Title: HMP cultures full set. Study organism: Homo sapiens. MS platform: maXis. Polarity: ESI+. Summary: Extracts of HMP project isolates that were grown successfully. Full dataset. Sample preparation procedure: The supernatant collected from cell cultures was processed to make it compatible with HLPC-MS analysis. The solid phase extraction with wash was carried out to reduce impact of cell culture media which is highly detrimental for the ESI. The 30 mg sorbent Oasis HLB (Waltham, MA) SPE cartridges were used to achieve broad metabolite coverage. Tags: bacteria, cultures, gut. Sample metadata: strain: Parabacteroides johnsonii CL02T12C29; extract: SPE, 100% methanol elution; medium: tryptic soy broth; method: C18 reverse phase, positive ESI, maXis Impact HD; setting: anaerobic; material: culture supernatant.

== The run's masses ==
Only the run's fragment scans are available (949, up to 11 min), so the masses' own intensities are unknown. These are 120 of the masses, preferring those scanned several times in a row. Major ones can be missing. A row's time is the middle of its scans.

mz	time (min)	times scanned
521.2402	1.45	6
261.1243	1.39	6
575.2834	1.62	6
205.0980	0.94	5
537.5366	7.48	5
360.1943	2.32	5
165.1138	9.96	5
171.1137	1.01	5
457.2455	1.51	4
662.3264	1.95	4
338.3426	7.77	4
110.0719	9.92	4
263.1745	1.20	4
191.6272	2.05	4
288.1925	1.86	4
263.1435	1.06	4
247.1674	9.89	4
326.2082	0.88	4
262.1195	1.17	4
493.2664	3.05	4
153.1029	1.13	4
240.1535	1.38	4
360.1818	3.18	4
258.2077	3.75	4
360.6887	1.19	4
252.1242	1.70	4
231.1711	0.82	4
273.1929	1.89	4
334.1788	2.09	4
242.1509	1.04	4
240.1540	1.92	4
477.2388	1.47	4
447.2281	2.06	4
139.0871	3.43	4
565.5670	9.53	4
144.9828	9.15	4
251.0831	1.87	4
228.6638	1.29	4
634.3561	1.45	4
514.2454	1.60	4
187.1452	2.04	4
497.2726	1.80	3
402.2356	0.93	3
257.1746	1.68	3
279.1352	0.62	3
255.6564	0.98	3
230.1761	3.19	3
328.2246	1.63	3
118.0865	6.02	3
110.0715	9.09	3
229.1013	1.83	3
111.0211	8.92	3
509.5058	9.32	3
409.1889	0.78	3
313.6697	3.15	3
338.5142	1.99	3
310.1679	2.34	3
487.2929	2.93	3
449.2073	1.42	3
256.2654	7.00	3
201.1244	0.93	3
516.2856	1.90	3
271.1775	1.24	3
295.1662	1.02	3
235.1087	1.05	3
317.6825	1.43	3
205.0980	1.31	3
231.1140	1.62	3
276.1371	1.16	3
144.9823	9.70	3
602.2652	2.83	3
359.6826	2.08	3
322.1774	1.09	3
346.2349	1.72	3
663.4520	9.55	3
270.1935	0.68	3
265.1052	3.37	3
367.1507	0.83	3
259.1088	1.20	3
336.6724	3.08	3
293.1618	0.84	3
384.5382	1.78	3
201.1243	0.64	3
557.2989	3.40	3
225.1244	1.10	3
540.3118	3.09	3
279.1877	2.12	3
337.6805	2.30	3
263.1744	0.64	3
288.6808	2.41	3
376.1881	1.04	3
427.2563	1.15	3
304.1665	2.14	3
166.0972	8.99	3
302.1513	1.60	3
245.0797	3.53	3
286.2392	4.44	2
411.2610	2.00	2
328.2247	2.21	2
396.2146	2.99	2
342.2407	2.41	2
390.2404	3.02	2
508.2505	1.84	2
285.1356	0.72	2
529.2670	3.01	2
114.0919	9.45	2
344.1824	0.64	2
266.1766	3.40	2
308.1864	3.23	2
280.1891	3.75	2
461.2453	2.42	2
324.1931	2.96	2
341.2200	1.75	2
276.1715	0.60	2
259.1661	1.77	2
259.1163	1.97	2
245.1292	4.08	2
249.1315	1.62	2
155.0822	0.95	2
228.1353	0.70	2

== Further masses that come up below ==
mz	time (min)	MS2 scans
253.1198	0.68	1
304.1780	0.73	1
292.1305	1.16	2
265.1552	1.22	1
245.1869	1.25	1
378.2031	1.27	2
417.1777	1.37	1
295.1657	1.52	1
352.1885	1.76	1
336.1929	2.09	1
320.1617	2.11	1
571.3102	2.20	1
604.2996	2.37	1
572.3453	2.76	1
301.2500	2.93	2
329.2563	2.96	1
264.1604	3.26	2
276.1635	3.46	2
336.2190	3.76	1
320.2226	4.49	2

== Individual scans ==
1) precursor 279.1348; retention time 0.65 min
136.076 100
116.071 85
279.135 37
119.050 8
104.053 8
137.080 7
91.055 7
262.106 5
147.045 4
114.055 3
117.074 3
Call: Putatively tyrosyl-proline (C14H18N2O4, [M+H]+): NC(Cc1ccc(O)cc1)C(=O)N1CCCC1C(=O)O No standard was run, so an isomer is possible.
Assigned peaks:
  m/z 279.135 precursor
  m/z 262.106 C14H16NO4+ (loss of NH3)
  m/z 147.045 C9H7O2+
  m/z 136.076 C8H10NO+ tyrosine immonium
  m/z 119.050 C8H7O+
  m/z 116.071 C5H10NO2+ (*N1CCCC1C(=O)O)
  m/z 114.055 C5H8NO2+ (*N1CCCC1C(=O)O)
  m/z 91.055 C7H7+ benzyl/tropylium

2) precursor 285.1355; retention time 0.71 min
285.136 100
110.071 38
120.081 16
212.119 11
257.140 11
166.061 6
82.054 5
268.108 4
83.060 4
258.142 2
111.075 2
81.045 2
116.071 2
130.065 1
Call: Likely CYCLO(-HIS-PHE), O=C1NC(Cc2cnc[nH]2)C(=O)NC1Cc1ccccc1 or a close isomer (C15H16N4O2, [M+H]+).
Assigned peaks:
  m/z 285.136 precursor
  m/z 268.108 C15H14N3O2+ (loss of NH3)
  m/z 257.140 C14H17N4O+ (loss of CO)
  m/z 212.119 C13H14N3+ (loss of C2H3NO2)
  m/z 166.061 C7H8N3O2+
  m/z 116.071 C5H10NO2+
  m/z 110.071 C5H8N3+
  m/z 83.060 C4H7N2+
  m/z 81.045 C4H5N2+

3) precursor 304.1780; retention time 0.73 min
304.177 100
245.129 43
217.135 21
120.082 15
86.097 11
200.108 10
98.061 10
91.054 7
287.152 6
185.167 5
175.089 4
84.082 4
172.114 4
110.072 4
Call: Likely N=C(N)NCCCC1NC(=O)C(Cc2ccccc2)NC1=O or a close isomer (C15H21N5O2, [M+H]+).
Assigned peaks:
  m/z 304.177 precursor
  m/z 287.152 C15H19N4O2+ (loss of NH3)
  m/z 245.129 C14H17N2O2+ (loss of CH5N3)
  m/z 217.135 C13H17N2O+ (loss of C2H5N3O)
  m/z 200.108 C13H14NO+
  m/z 172.114 C12H14N+
  m/z 110.072 C5H8N3+
  m/z 98.061 C5H8NO+
  m/z 91.054 C7H7+
  m/z 86.097 C5H12N+
  m/z 84.082 C5H10N+

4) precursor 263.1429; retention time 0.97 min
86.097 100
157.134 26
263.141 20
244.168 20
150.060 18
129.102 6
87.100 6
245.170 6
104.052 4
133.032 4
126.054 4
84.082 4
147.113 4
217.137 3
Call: Tentative: H-Ile-Met-OH (C11H22N2O3S, [M+H]+), CCC(C)C(N)C(=O)NC(CCSC)C(=O)O, or a close isomer. Ambiguous: Leu-met (CSCCC(NC(=O)C(N)CC(C)C)C(=O)O) fits too.
Assigned peaks:
  m/z 263.141 precursor
  m/z 217.137 C10H21N2OS+ (loss of CH2O2)
  m/z 150.060 C5H12NO2S+
  m/z 133.032 C5H9O2S+
  m/z 86.097 C5H12N+
  m/z 84.082 C5H10N+

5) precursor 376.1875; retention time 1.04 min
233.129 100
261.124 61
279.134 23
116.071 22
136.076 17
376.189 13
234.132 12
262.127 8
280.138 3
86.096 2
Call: Likely Pro-Tyr-Pro, O=C(NC(Cc1ccc(O)cc1)C(=O)N1CCCC1C(=O)O)C1CCCN1 or a close isomer (C19H25N3O5, [M+H]+).
Assigned peaks:
  m/z 376.189 precursor
  m/z 279.134 C14H19N2O4+ (loss of C5H7NO)
  m/z 261.124 C14H17N2O3+
  m/z 233.129 C13H17N2O2+
  m/z 136.076 C8H10NO+
  m/z 116.071 C5H10NO2+

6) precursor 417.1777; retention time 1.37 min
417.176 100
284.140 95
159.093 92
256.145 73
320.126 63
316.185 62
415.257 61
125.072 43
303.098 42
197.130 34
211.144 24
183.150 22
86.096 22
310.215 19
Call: Likely O=C(O)CC(NC(=O)C(Cc1c[nH]c2ccccc12)NC(=O)C1CCCN1)C(=O)O or a close isomer (C20H24N4O6, [M+H]+).
Assigned peaks:
  m/z 417.176 precursor
  m/z 320.126 C15H18N3O5+ (loss of C5H7NO)
  m/z 303.098 C15H15N2O5+
  m/z 284.140 C16H18N3O2+
  m/z 256.145 C15H18N3O+
  m/z 211.144 C11H19N2O2+
  m/z 197.130 C10H17N2O2+
  m/z 183.150 C10H19N2O+
  m/z 159.093 C10H11N2+
  m/z 125.072 C6H9N2O+
  m/z 86.096 C5H12N+

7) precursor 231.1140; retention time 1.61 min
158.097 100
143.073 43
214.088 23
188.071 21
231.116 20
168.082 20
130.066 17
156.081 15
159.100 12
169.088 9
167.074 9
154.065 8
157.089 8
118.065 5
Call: C13H14N2O2, [M+H]+: Tetrahydroharman-3-carboxylic acid or an isomer (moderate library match). CC1NC(C(=O)O)Cc2c1[nH]c1ccccc21.
Assigned peaks:
  m/z 231.116 precursor
  m/z 214.088 C13H12NO2+ (loss of NH3)
  m/z 188.071 C11H10NO2+ (loss of C2H5N)
  m/z 168.082 C12H10N+ (loss of CH5NO2)
  m/z 158.097 C11H12N+ (loss of C2H3NO2)
  m/z 156.081 C11H10N+ (loss of C2H5NO2)
  m/z 154.065 C11H8N+ (loss of C2H7NO2)
  m/z 143.073 C10H9N+•
  m/z 130.066 C9H8N+
  m/z 118.065 C8H8N+

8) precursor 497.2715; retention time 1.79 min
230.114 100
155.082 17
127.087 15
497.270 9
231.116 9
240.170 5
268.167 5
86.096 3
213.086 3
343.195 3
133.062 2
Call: [M+H]+ of C22H36N6O7; a weak lead is CCC(C)C(NC(=O)C1CCCN1C(=O)CN)C(=O)N1CCCC1C(=O)NC(CC(N)=O)C(=O)O or something close to it.
Assigned peaks:
  m/z 497.270 precursor
  m/z 268.167 C13H22N3O3+
  m/z 230.114 C9H16N3O4+
  m/z 155.082 C7H11N2O2+
  m/z 127.087 C6H11N2O+

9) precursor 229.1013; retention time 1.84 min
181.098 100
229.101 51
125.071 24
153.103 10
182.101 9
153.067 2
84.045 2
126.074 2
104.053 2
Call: [M+H]+ of C10H16N2O2S; a weak lead is cyclo(methionylpropyl), CSCCC1NC(=O)C2CCCN2C1=O or something close to it.
Assigned peaks:
  m/z 229.101 precursor
  m/z 181.098 C9H13N2O2+ (loss of CH4S)
  m/z 153.103 C8H13N2O+ (loss of C2H4OS)
  m/z 125.071 C6H9N2O+

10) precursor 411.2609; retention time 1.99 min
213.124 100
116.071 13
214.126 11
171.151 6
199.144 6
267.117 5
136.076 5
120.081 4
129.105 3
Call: Likely CC(C)C(N)C(=O)NC(C(=O)N1CCCC1C(=O)N1CCCC1C(=O)O)C(C)C or a close isomer (C20H34N4O5, [M+H]+). Likely class: Polypeptides.
Assigned peaks:
  m/z 213.124 C10H17N2O3+
  m/z 199.144 C10H19N2O2+
  m/z 171.151 C9H19N2O+
  m/z 136.076 C8H10NO+
  m/z 116.071 C5H10NO2+

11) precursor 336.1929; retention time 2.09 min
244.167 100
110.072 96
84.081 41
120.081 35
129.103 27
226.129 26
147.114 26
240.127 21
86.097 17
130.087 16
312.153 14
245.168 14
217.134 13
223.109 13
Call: [M+H]+ of C17H25N3O4; a weak lead is Leu-Phe-Gly, CC(C)CC(N)C(=O)NC(Cc1ccccc1)C(=O)NCC(=O)O or something close to it. This scan alone may not settle the call.
Assigned peaks:
  m/z 244.167 C11H22N3O3+ (loss of C6H4O)
  m/z 240.127 C15H16N2O+•
  m/z 223.109 C11H15N2O3+
  m/z 217.134 C13H17N2O+
  m/z 147.114 C6H15N2O2+
  m/z 130.087 C6H12NO2+
  m/z 129.103 C6H13N2O+
  m/z 110.072 C5H8N3+
  m/z 86.097 C5H12N+
  m/z 84.081 C5H10N+
Candidates for C17H25N3O4 [M+H]+, with the chance of each:
  Leu-Phe-Gly, CC(C)CC(N)C(=O)NC(Cc1ccccc1)C(=O)NCC(=O)O: 0.34
  Ile-Phe-Gly, CCC(C)C(N)C(=O)NC(Cc1ccccc1)C(=O)NCC(=O)O: 0.06
  other: 0.60

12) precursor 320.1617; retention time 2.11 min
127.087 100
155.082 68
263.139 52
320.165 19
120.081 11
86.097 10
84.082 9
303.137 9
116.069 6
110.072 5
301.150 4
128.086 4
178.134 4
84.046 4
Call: Likely Gly-Pro-Phe, NCC(=O)N1CCCC1C(=O)NC(Cc1ccccc1)C(=O)O or a close isomer (C16H21N3O4, [M+H]+).
Assigned peaks:
  m/z 320.165 precursor
  m/z 303.137 C16H19N2O4+ (loss of NH3)
  m/z 263.139 C14H19N2O3+ (loss of C2H3NO)
  m/z 155.082 C7H11N2O2+
  m/z 127.087 C6H11N2O+
  m/z 110.072 C5H8N3+
  m/z 86.097 C5H12N+
  m/z 84.082 C5H10N+

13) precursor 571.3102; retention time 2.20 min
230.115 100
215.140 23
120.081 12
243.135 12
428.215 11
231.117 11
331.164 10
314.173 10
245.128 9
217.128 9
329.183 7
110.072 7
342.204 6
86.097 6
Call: [M+H]+ of C25H42N6O9; a weak lead is CCC(C)C(NC(=O)C(N)CCC(=O)O)C(=O)NC(C(=O)N1CCCC1C(=O)NC(CC(N)=O)C(=O)O)C(C)C or something close to it.
Assigned peaks:
  m/z 428.215 C18H30N5O7+
  m/z 342.204 C16H28N3O5+
  m/z 314.173 C14H24N3O5+
  m/z 245.128 C14H17N2O2+
  m/z 230.115 C9H16N3O4+
  m/z 215.140 C10H19N2O3+
  m/z 110.072 C5H8N3+
  m/z 86.097 C5H12N+
Candidates for C25H42N6O9 [M+H]+, with the chance of each:
  CCC(C)C(NC(=O)C(N)CCC(=O)O)C(=O)NC(C(=O)N1CCCC1C(=O)NC(CC(N)=O)C(=O)O)C(C)C: 0.13
  other: 0.87

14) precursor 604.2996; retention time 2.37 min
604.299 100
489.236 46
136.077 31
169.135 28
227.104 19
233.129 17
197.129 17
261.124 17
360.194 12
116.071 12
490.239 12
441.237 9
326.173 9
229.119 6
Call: Likely beta-casochemotide-1, CC(C)C(NC(=O)C1CCCN1C(=O)C(N)Cc1ccc(O)cc1)C(=O)NC(CCC(=O)O)C(=O)N1CCCC1C(=O)O or a close isomer (C29H41N5O9, [M+H]+).
Assigned peaks:
  m/z 604.299 precursor
  m/z 489.236 C24H33N4O7+
  m/z 360.194 C19H26N3O4+
  m/z 326.173 C15H24N3O5+
  m/z 261.124 C14H17N2O3+
  m/z 233.129 C13H17N2O2+
  m/z 229.119 C10H17N2O4+
  m/z 227.104 C10H15N2O4+
  m/z 197.129 C10H17N2O2+
  m/z 169.135 C9H17N2O+
  m/z 136.077 C8H10NO+
  m/z 116.071 C5H10NO2+

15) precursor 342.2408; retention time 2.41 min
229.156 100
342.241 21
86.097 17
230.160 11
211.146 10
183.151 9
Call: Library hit: diprotin A; C17H31N3O4; [M+H]+; CCC(C)C(N)C(=O)N1CCCC1C(=O)NC(C(=O)O)C(C)CC. No standard was run, so an isomer is possible.
Assigned peaks:
  m/z 342.241 precursor
  m/z 229.156 C11H21N2O3+
  m/z 211.146 C11H19N2O2+
  m/z 183.151 C10H19N2O+
  m/z 86.097 C5H12N+

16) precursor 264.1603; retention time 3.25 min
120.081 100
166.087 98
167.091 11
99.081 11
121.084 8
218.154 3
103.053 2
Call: Level 2: Phe-C6:0 | C15H21NO3 | [M+H]+ | CCCCCC(=O)NC(Cc1ccccc1)C(=O)O Regioisomers cannot be ruled out by MS2.
Assigned peaks:
  m/z 218.154 C14H20NO+ (loss of CH2O2)
  m/z 166.087 C9H12NO2+ (*NC(Cc1ccccc1)C(=O)O)
  m/z 99.081 C6H11O+ (*C(=O)CCCCC)

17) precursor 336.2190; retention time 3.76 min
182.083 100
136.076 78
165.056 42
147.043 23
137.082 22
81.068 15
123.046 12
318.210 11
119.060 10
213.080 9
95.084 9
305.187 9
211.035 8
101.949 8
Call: Likely C10:0 N-Acyl Tyrosine, CCCCCCCCCC(=O)NC(Cc1ccc(O)cc1)C(=O)O or a close isomer (C19H29NO4, [M+H]+). This scan alone may not settle the call.
Assigned peaks:
  m/z 182.083 C9H12NO3+
  m/z 165.056 C9H9O3+
  m/z 136.076 C8H10NO+
Candidates for C19H29NO4 [M+H]+, with the chance of each:
  C10:0 N-Acyl Tyrosine, CCCCCCCCCC(=O)NC(Cc1ccc(O)cc1)C(=O)O: 0.28
  other: 0.72

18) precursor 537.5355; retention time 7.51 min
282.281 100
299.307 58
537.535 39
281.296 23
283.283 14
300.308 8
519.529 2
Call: [M+H]+ of C34H68N2O2; a weak lead is N-[2-(hexadecanoylamino)ethyl]hexadecanamide, CCCCCCCCCCCCCCCC(=O)NCCNC(=O)CCCCCCCCCCCCCCC or something close to it.
Assigned peaks:
  m/z 537.535 precursor
  m/z 299.307 C18H39N2O+
  m/z 282.281 C18H36NO+
  m/z 281.296 C18H37N2+

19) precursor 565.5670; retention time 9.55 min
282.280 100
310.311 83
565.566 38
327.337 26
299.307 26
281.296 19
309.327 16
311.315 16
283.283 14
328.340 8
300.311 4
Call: Likely N-[2-(hexadecanoylamino)ethyl]octadecanamide, CCCCCCCCCCCCCCCCCC(=O)NCCNC(=O)CCCCCCCCCCCCCCC or a close isomer (C36H72N2O2, [M+H]+).
Assigned peaks:
  m/z 565.566 precursor
  m/z 327.337 C20H43N2O+
  m/z 310.311 C20H40NO+
  m/z 309.327 C20H41N2+
  m/z 299.307 C18H39N2O+
  m/z 282.280 C18H36NO+
  m/z 281.296 C18H37N2+

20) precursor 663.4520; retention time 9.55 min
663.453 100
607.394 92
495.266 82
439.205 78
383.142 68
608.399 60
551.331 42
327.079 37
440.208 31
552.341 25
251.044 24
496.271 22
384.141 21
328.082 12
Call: [M+H]+, C42H63O4P, c1c(C(C)(C)C)ccc(OP(=O)(Oc2ccc(C(C)(C)C)cc2C(C)(C)C)Oc2ccc(C(C)(C)C)cc2C(C)(C)C)c1C(C)(C)C, Tris(2,4-di-tert-butylphenyl)phosphate [level 2].
Assigned peaks:
  m/z 663.453 precursor
  m/z 608.399 C38H57O4P+•
  m/z 607.394 C38H56O4P+ (loss of C4H8)
  m/z 551.331 C34H48O4P+
  m/z 495.266 C30H40O4P+
  m/z 439.205 C26H32O4P+
  m/z 383.142 C22H24O4P+
  m/z 327.079 C18H16O4P+

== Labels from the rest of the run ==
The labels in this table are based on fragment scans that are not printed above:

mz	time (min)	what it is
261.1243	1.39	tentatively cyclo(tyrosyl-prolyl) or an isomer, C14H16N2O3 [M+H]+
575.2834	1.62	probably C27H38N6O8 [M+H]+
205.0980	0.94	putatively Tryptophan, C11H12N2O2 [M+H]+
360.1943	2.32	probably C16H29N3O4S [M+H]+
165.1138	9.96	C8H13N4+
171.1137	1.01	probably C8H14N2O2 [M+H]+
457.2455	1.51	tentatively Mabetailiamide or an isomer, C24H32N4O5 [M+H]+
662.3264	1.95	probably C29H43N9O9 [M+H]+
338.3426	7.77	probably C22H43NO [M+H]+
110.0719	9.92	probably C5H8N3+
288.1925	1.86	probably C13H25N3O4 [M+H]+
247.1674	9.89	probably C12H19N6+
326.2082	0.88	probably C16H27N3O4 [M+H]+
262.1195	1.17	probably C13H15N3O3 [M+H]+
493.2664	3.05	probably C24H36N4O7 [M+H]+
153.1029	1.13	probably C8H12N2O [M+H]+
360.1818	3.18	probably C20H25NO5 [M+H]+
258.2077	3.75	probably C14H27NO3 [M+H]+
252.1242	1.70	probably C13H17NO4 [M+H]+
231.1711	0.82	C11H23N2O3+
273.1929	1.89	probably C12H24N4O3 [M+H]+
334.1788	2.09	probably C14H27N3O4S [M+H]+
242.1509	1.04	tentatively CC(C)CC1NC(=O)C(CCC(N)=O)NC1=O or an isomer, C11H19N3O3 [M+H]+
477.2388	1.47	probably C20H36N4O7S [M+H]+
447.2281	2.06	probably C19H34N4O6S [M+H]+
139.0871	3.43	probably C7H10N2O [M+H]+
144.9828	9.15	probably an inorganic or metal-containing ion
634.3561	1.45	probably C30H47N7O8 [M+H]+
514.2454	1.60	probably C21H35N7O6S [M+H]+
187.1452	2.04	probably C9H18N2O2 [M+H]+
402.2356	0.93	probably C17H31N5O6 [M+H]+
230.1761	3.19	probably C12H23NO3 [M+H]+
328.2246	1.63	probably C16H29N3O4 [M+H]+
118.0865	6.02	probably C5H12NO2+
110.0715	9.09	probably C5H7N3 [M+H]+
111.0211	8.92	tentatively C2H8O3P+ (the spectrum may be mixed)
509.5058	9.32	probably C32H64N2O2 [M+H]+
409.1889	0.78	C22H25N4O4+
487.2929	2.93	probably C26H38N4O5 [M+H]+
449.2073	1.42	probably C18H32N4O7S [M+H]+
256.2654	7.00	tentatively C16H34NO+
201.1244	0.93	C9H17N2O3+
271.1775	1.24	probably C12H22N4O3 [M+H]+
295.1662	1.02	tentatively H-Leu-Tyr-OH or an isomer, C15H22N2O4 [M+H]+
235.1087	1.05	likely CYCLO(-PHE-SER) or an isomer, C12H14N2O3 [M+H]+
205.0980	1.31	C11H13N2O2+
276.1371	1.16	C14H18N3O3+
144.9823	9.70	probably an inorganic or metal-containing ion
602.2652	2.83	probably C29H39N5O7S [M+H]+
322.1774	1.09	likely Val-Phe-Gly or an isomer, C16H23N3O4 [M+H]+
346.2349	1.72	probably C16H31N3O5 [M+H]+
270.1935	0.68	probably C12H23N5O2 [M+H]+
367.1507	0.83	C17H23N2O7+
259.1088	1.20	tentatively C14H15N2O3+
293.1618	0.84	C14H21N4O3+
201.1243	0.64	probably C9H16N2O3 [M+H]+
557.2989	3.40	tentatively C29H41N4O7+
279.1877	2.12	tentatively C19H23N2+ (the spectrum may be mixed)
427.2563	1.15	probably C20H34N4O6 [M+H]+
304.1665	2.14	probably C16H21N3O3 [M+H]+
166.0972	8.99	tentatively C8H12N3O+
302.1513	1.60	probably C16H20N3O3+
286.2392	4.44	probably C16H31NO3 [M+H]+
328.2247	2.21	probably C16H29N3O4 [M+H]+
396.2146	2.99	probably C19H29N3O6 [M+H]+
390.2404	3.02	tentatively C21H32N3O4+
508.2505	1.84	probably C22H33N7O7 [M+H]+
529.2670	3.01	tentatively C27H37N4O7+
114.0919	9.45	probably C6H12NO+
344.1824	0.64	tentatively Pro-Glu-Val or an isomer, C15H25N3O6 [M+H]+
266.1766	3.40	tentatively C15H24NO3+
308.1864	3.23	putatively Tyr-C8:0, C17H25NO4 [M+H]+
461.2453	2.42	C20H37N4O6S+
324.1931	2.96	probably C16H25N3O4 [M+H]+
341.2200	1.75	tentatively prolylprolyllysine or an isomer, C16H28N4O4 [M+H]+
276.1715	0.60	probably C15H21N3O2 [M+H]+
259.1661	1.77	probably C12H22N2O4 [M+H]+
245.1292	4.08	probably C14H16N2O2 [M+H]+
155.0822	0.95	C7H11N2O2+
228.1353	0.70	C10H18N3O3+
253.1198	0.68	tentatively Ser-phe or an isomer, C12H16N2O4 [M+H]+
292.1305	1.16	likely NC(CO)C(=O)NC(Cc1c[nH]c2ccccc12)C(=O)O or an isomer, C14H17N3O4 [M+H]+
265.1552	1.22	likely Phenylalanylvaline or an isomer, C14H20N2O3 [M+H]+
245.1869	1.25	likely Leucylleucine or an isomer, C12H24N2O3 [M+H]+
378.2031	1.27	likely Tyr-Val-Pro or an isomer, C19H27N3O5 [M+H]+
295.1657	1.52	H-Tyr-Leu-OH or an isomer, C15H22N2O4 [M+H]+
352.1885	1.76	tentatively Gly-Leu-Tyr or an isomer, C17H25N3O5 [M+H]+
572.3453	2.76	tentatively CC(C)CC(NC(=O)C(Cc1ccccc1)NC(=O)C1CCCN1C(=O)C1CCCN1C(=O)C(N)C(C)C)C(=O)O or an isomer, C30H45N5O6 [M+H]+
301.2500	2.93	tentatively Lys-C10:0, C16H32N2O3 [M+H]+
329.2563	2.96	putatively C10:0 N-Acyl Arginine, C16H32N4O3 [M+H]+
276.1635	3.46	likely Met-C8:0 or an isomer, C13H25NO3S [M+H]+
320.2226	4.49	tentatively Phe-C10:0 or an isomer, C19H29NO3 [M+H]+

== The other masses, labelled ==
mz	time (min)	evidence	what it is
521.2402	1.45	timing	probably [2M+H]+ of the molecule that gives 261.1243 (tentatively cyclo(tyrosyl-prolyl) or an isomer)
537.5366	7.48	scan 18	tentatively N-[2-(hexadecanoylamino)ethyl]hexadecanamide or an isomer, C34H68N2O2 [M+H]+, usually a lab contaminant
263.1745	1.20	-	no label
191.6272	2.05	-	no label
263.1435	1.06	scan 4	tentatively H-Ile-Met-OH or an isomer, C11H22N2O3S [M+H]+
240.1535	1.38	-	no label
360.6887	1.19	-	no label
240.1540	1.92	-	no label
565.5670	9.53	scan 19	likely N-[2-(hexadecanoylamino)ethyl]octadecanamide or an isomer, C36H72N2O2 [M+H]+, usually a lab contaminant
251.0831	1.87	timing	probably [M+Na]+ of the molecule that gives 229.1013 (tentatively cyclo(methionylpropyl) or an isomer)
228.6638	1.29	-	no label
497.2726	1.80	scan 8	tentatively CCC(C)C(NC(=O)C1CCCN1C(=O)CN)C(=O)N1CCCC1C(=O)NC(CC(N)=O)C(=O)O or an isomer, C22H36N6O7 [M+H]+
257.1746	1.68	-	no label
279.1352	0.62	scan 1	putatively tyrosyl-proline, C14H18N2O4 [M+H]+
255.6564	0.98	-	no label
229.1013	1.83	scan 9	tentatively cyclo(methionylpropyl) or an isomer, C10H16N2O2S [M+H]+
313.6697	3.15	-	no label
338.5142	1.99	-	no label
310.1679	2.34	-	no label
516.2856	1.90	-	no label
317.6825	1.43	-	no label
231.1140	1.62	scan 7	tentatively Tetrahydroharman-3-carboxylic acid or an isomer, C13H14N2O2 [M+H]+
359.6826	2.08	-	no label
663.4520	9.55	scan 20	putatively Tris(2,4-di-tert-butylphenyl)phosphate, C42H63O4P [M+H]+, usually a lab contaminant
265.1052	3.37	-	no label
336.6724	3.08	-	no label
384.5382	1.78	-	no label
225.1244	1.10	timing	probably [M+H-NH3]+ of the molecule that gives 242.1509 (tentatively CC(C)CC1NC(=O)C(CCC(N)=O)NC1=O or an isomer)
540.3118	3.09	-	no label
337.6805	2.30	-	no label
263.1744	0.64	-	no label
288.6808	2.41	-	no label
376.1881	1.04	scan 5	likely Pro-Tyr-Pro or an isomer, C19H25N3O5 [M+H]+
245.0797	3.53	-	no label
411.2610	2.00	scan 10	likely CC(C)C(N)C(=O)NC(C(=O)N1CCCC1C(=O)N1CCCC1C(=O)O)C(C)C or an isomer, C20H34N4O5 [M+H]+
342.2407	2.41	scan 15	putatively diprotin A or an isomer, C17H31N3O4 [M+H]+
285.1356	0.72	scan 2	likely CYCLO(-HIS-PHE) or an isomer, C15H16N4O2 [M+H]+
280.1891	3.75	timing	probably [M+Na]+ of the molecule that gives 258.2077 (C14H27NO3)
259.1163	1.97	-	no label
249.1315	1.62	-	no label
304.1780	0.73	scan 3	likely N=C(N)NCCCC1NC(=O)C(Cc2ccccc2)NC1=O or an isomer, C15H21N5O2 [M+H]+
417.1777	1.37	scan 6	likely O=C(O)CC(NC(=O)C(Cc1c[nH]c2ccccc12)NC(=O)C1CCCN1)C(=O)O or an isomer, C20H24N4O6 [M+H]+
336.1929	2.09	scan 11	tentatively Leu-Phe-Gly or an isomer, C17H25N3O4 [M+H]+
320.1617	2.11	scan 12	likely Gly-Pro-Phe or an isomer, C16H21N3O4 [M+H]+
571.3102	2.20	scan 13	tentatively CCC(C)C(NC(=O)C(N)CCC(=O)O)C(=O)NC(C(=O)N1CCCC1C(=O)NC(CC(N)=O)C(=O)O)C(C)C or an isomer, C25H42N6O9 [M+H]+
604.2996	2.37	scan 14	likely beta-casochemotide-1 or an isomer, C29H41N5O9 [M+H]+
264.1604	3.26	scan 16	putatively Phe-C6:0, C15H21NO3 [M+H]+
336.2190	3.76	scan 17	likely C10:0 N-Acyl Tyrosine or an isomer, C19H29NO4 [M+H]+

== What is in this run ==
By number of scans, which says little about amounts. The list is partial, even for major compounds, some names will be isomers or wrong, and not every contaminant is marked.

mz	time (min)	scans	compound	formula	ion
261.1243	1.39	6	tentatively cyclo(tyrosyl-prolyl) or an isomer	C14H16N2O3	[M+H]+
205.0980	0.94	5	putatively Tryptophan	C11H12N2O2	[M+H]+
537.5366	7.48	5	tentatively N-[2-(hexadecanoylamino)ethyl]hexadecanamide or an isomer, usually a lab contaminant	C34H68N2O2	[M+H]+
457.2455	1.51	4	tentatively Mabetailiamide or an isomer	C24H32N4O5	[M+H]+
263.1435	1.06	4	tentatively H-Ile-Met-OH or an isomer	C11H22N2O3S	[M+H]+
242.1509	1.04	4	tentatively CC(C)CC1NC(=O)C(CCC(N)=O)NC1=O or an isomer	C11H19N3O3	[M+H]+
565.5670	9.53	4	likely N-[2-(hexadecanoylamino)ethyl]octadecanamide or an isomer, usually a lab contaminant	C36H72N2O2	[M+H]+
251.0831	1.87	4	tentatively cyclo(methionylpropyl) or an isomer	C10H16N2O2S	probably [M+Na]+
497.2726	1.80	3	tentatively CCC(C)C(NC(=O)C1CCCN1C(=O)CN)C(=O)N1CCCC1C(=O)NC(CC(N)=O)C(=O)O or an isomer	C22H36N6O7	[M+H]+
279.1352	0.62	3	putatively tyrosyl-proline	C14H18N2O4	[M+H]+
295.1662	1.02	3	tentatively H-Leu-Tyr-OH or an isomer	C15H22N2O4	[M+H]+
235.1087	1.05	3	likely CYCLO(-PHE-SER) or an isomer	C12H14N2O3	[M+H]+
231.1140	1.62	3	tentatively Tetrahydroharman-3-carboxylic acid or an isomer	C13H14N2O2	[M+H]+
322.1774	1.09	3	likely Val-Phe-Gly or an isomer	C16H23N3O4	[M+H]+
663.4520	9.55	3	putatively Tris(2,4-di-tert-butylphenyl)phosphate, usually a lab contaminant	C42H63O4P	[M+H]+
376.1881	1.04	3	likely Pro-Tyr-Pro or an isomer	C19H25N3O5	[M+H]+
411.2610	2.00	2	likely CC(C)C(N)C(=O)NC(C(=O)N1CCCC1C(=O)N1CCCC1C(=O)O)C(C)C or an isomer	C20H34N4O5	[M+H]+
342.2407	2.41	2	putatively diprotin A or an isomer	C17H31N3O4	[M+H]+
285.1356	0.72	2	likely CYCLO(-HIS-PHE) or an isomer	C15H16N4O2	[M+H]+
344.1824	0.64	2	tentatively Pro-Glu-Val or an isomer	C15H25N3O6	[M+H]+
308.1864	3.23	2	putatively Tyr-C8:0	C17H25NO4	[M+H]+
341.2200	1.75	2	tentatively prolylprolyllysine or an isomer	C16H28N4O4	[M+H]+
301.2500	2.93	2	tentatively Lys-C10:0	C16H32N2O3	[M+H]+
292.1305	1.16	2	likely NC(CO)C(=O)NC(Cc1c[nH]c2ccccc12)C(=O)O or an isomer	C14H17N3O4	[M+H]+
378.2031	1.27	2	likely Tyr-Val-Pro or an isomer	C19H27N3O5	[M+H]+
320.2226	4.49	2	tentatively Phe-C10:0 or an isomer	C19H29NO3	[M+H]+
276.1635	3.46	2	likely Met-C8:0 or an isomer	C13H25NO3S	[M+H]+
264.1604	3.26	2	putatively Phe-C6:0	C15H21NO3	[M+H]+
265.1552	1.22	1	likely Phenylalanylvaline or an isomer	C14H20N2O3	[M+H]+
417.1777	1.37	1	likely O=C(O)CC(NC(=O)C(Cc1c[nH]c2ccccc12)NC(=O)C1CCCN1)C(=O)O or an isomer	C20H24N4O6	[M+H]+
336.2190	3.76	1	likely C10:0 N-Acyl Tyrosine or an isomer	C19H29NO4	[M+H]+
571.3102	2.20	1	tentatively CCC(C)C(NC(=O)C(N)CCC(=O)O)C(=O)NC(C(=O)N1CCCC1C(=O)NC(CC(N)=O)C(=O)O)C(C)C or an isomer	C25H42N6O9	[M+H]+
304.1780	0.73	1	likely N=C(N)NCCCC1NC(=O)C(Cc2ccccc2)NC1=O or an isomer	C15H21N5O2	[M+H]+
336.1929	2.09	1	tentatively Leu-Phe-Gly or an isomer	C17H25N3O4	[M+H]+
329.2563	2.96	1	putatively C10:0 N-Acyl Arginine	C16H32N4O3	[M+H]+
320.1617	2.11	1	likely Gly-Pro-Phe or an isomer	C16H21N3O4	[M+H]+
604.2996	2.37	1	likely beta-casochemotide-1 or an isomer	C29H41N5O9	[M+H]+
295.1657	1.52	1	H-Tyr-Leu-OH or an isomer	C15H22N2O4	[M+H]+
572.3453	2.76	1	tentatively CC(C)CC(NC(=O)C(Cc1ccccc1)NC(=O)C1CCCN1C(=O)C1CCCN1C(=O)C(N)C(C)C)C(=O)O or an isomer	C30H45N5O6	[M+H]+
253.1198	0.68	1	tentatively Ser-phe or an isomer	C12H16N2O4	[M+H]+
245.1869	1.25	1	likely Leucylleucine or an isomer	C12H24N2O3	[M+H]+
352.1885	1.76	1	tentatively Gly-Leu-Tyr or an isomer	C17H25N3O5	[M+H]+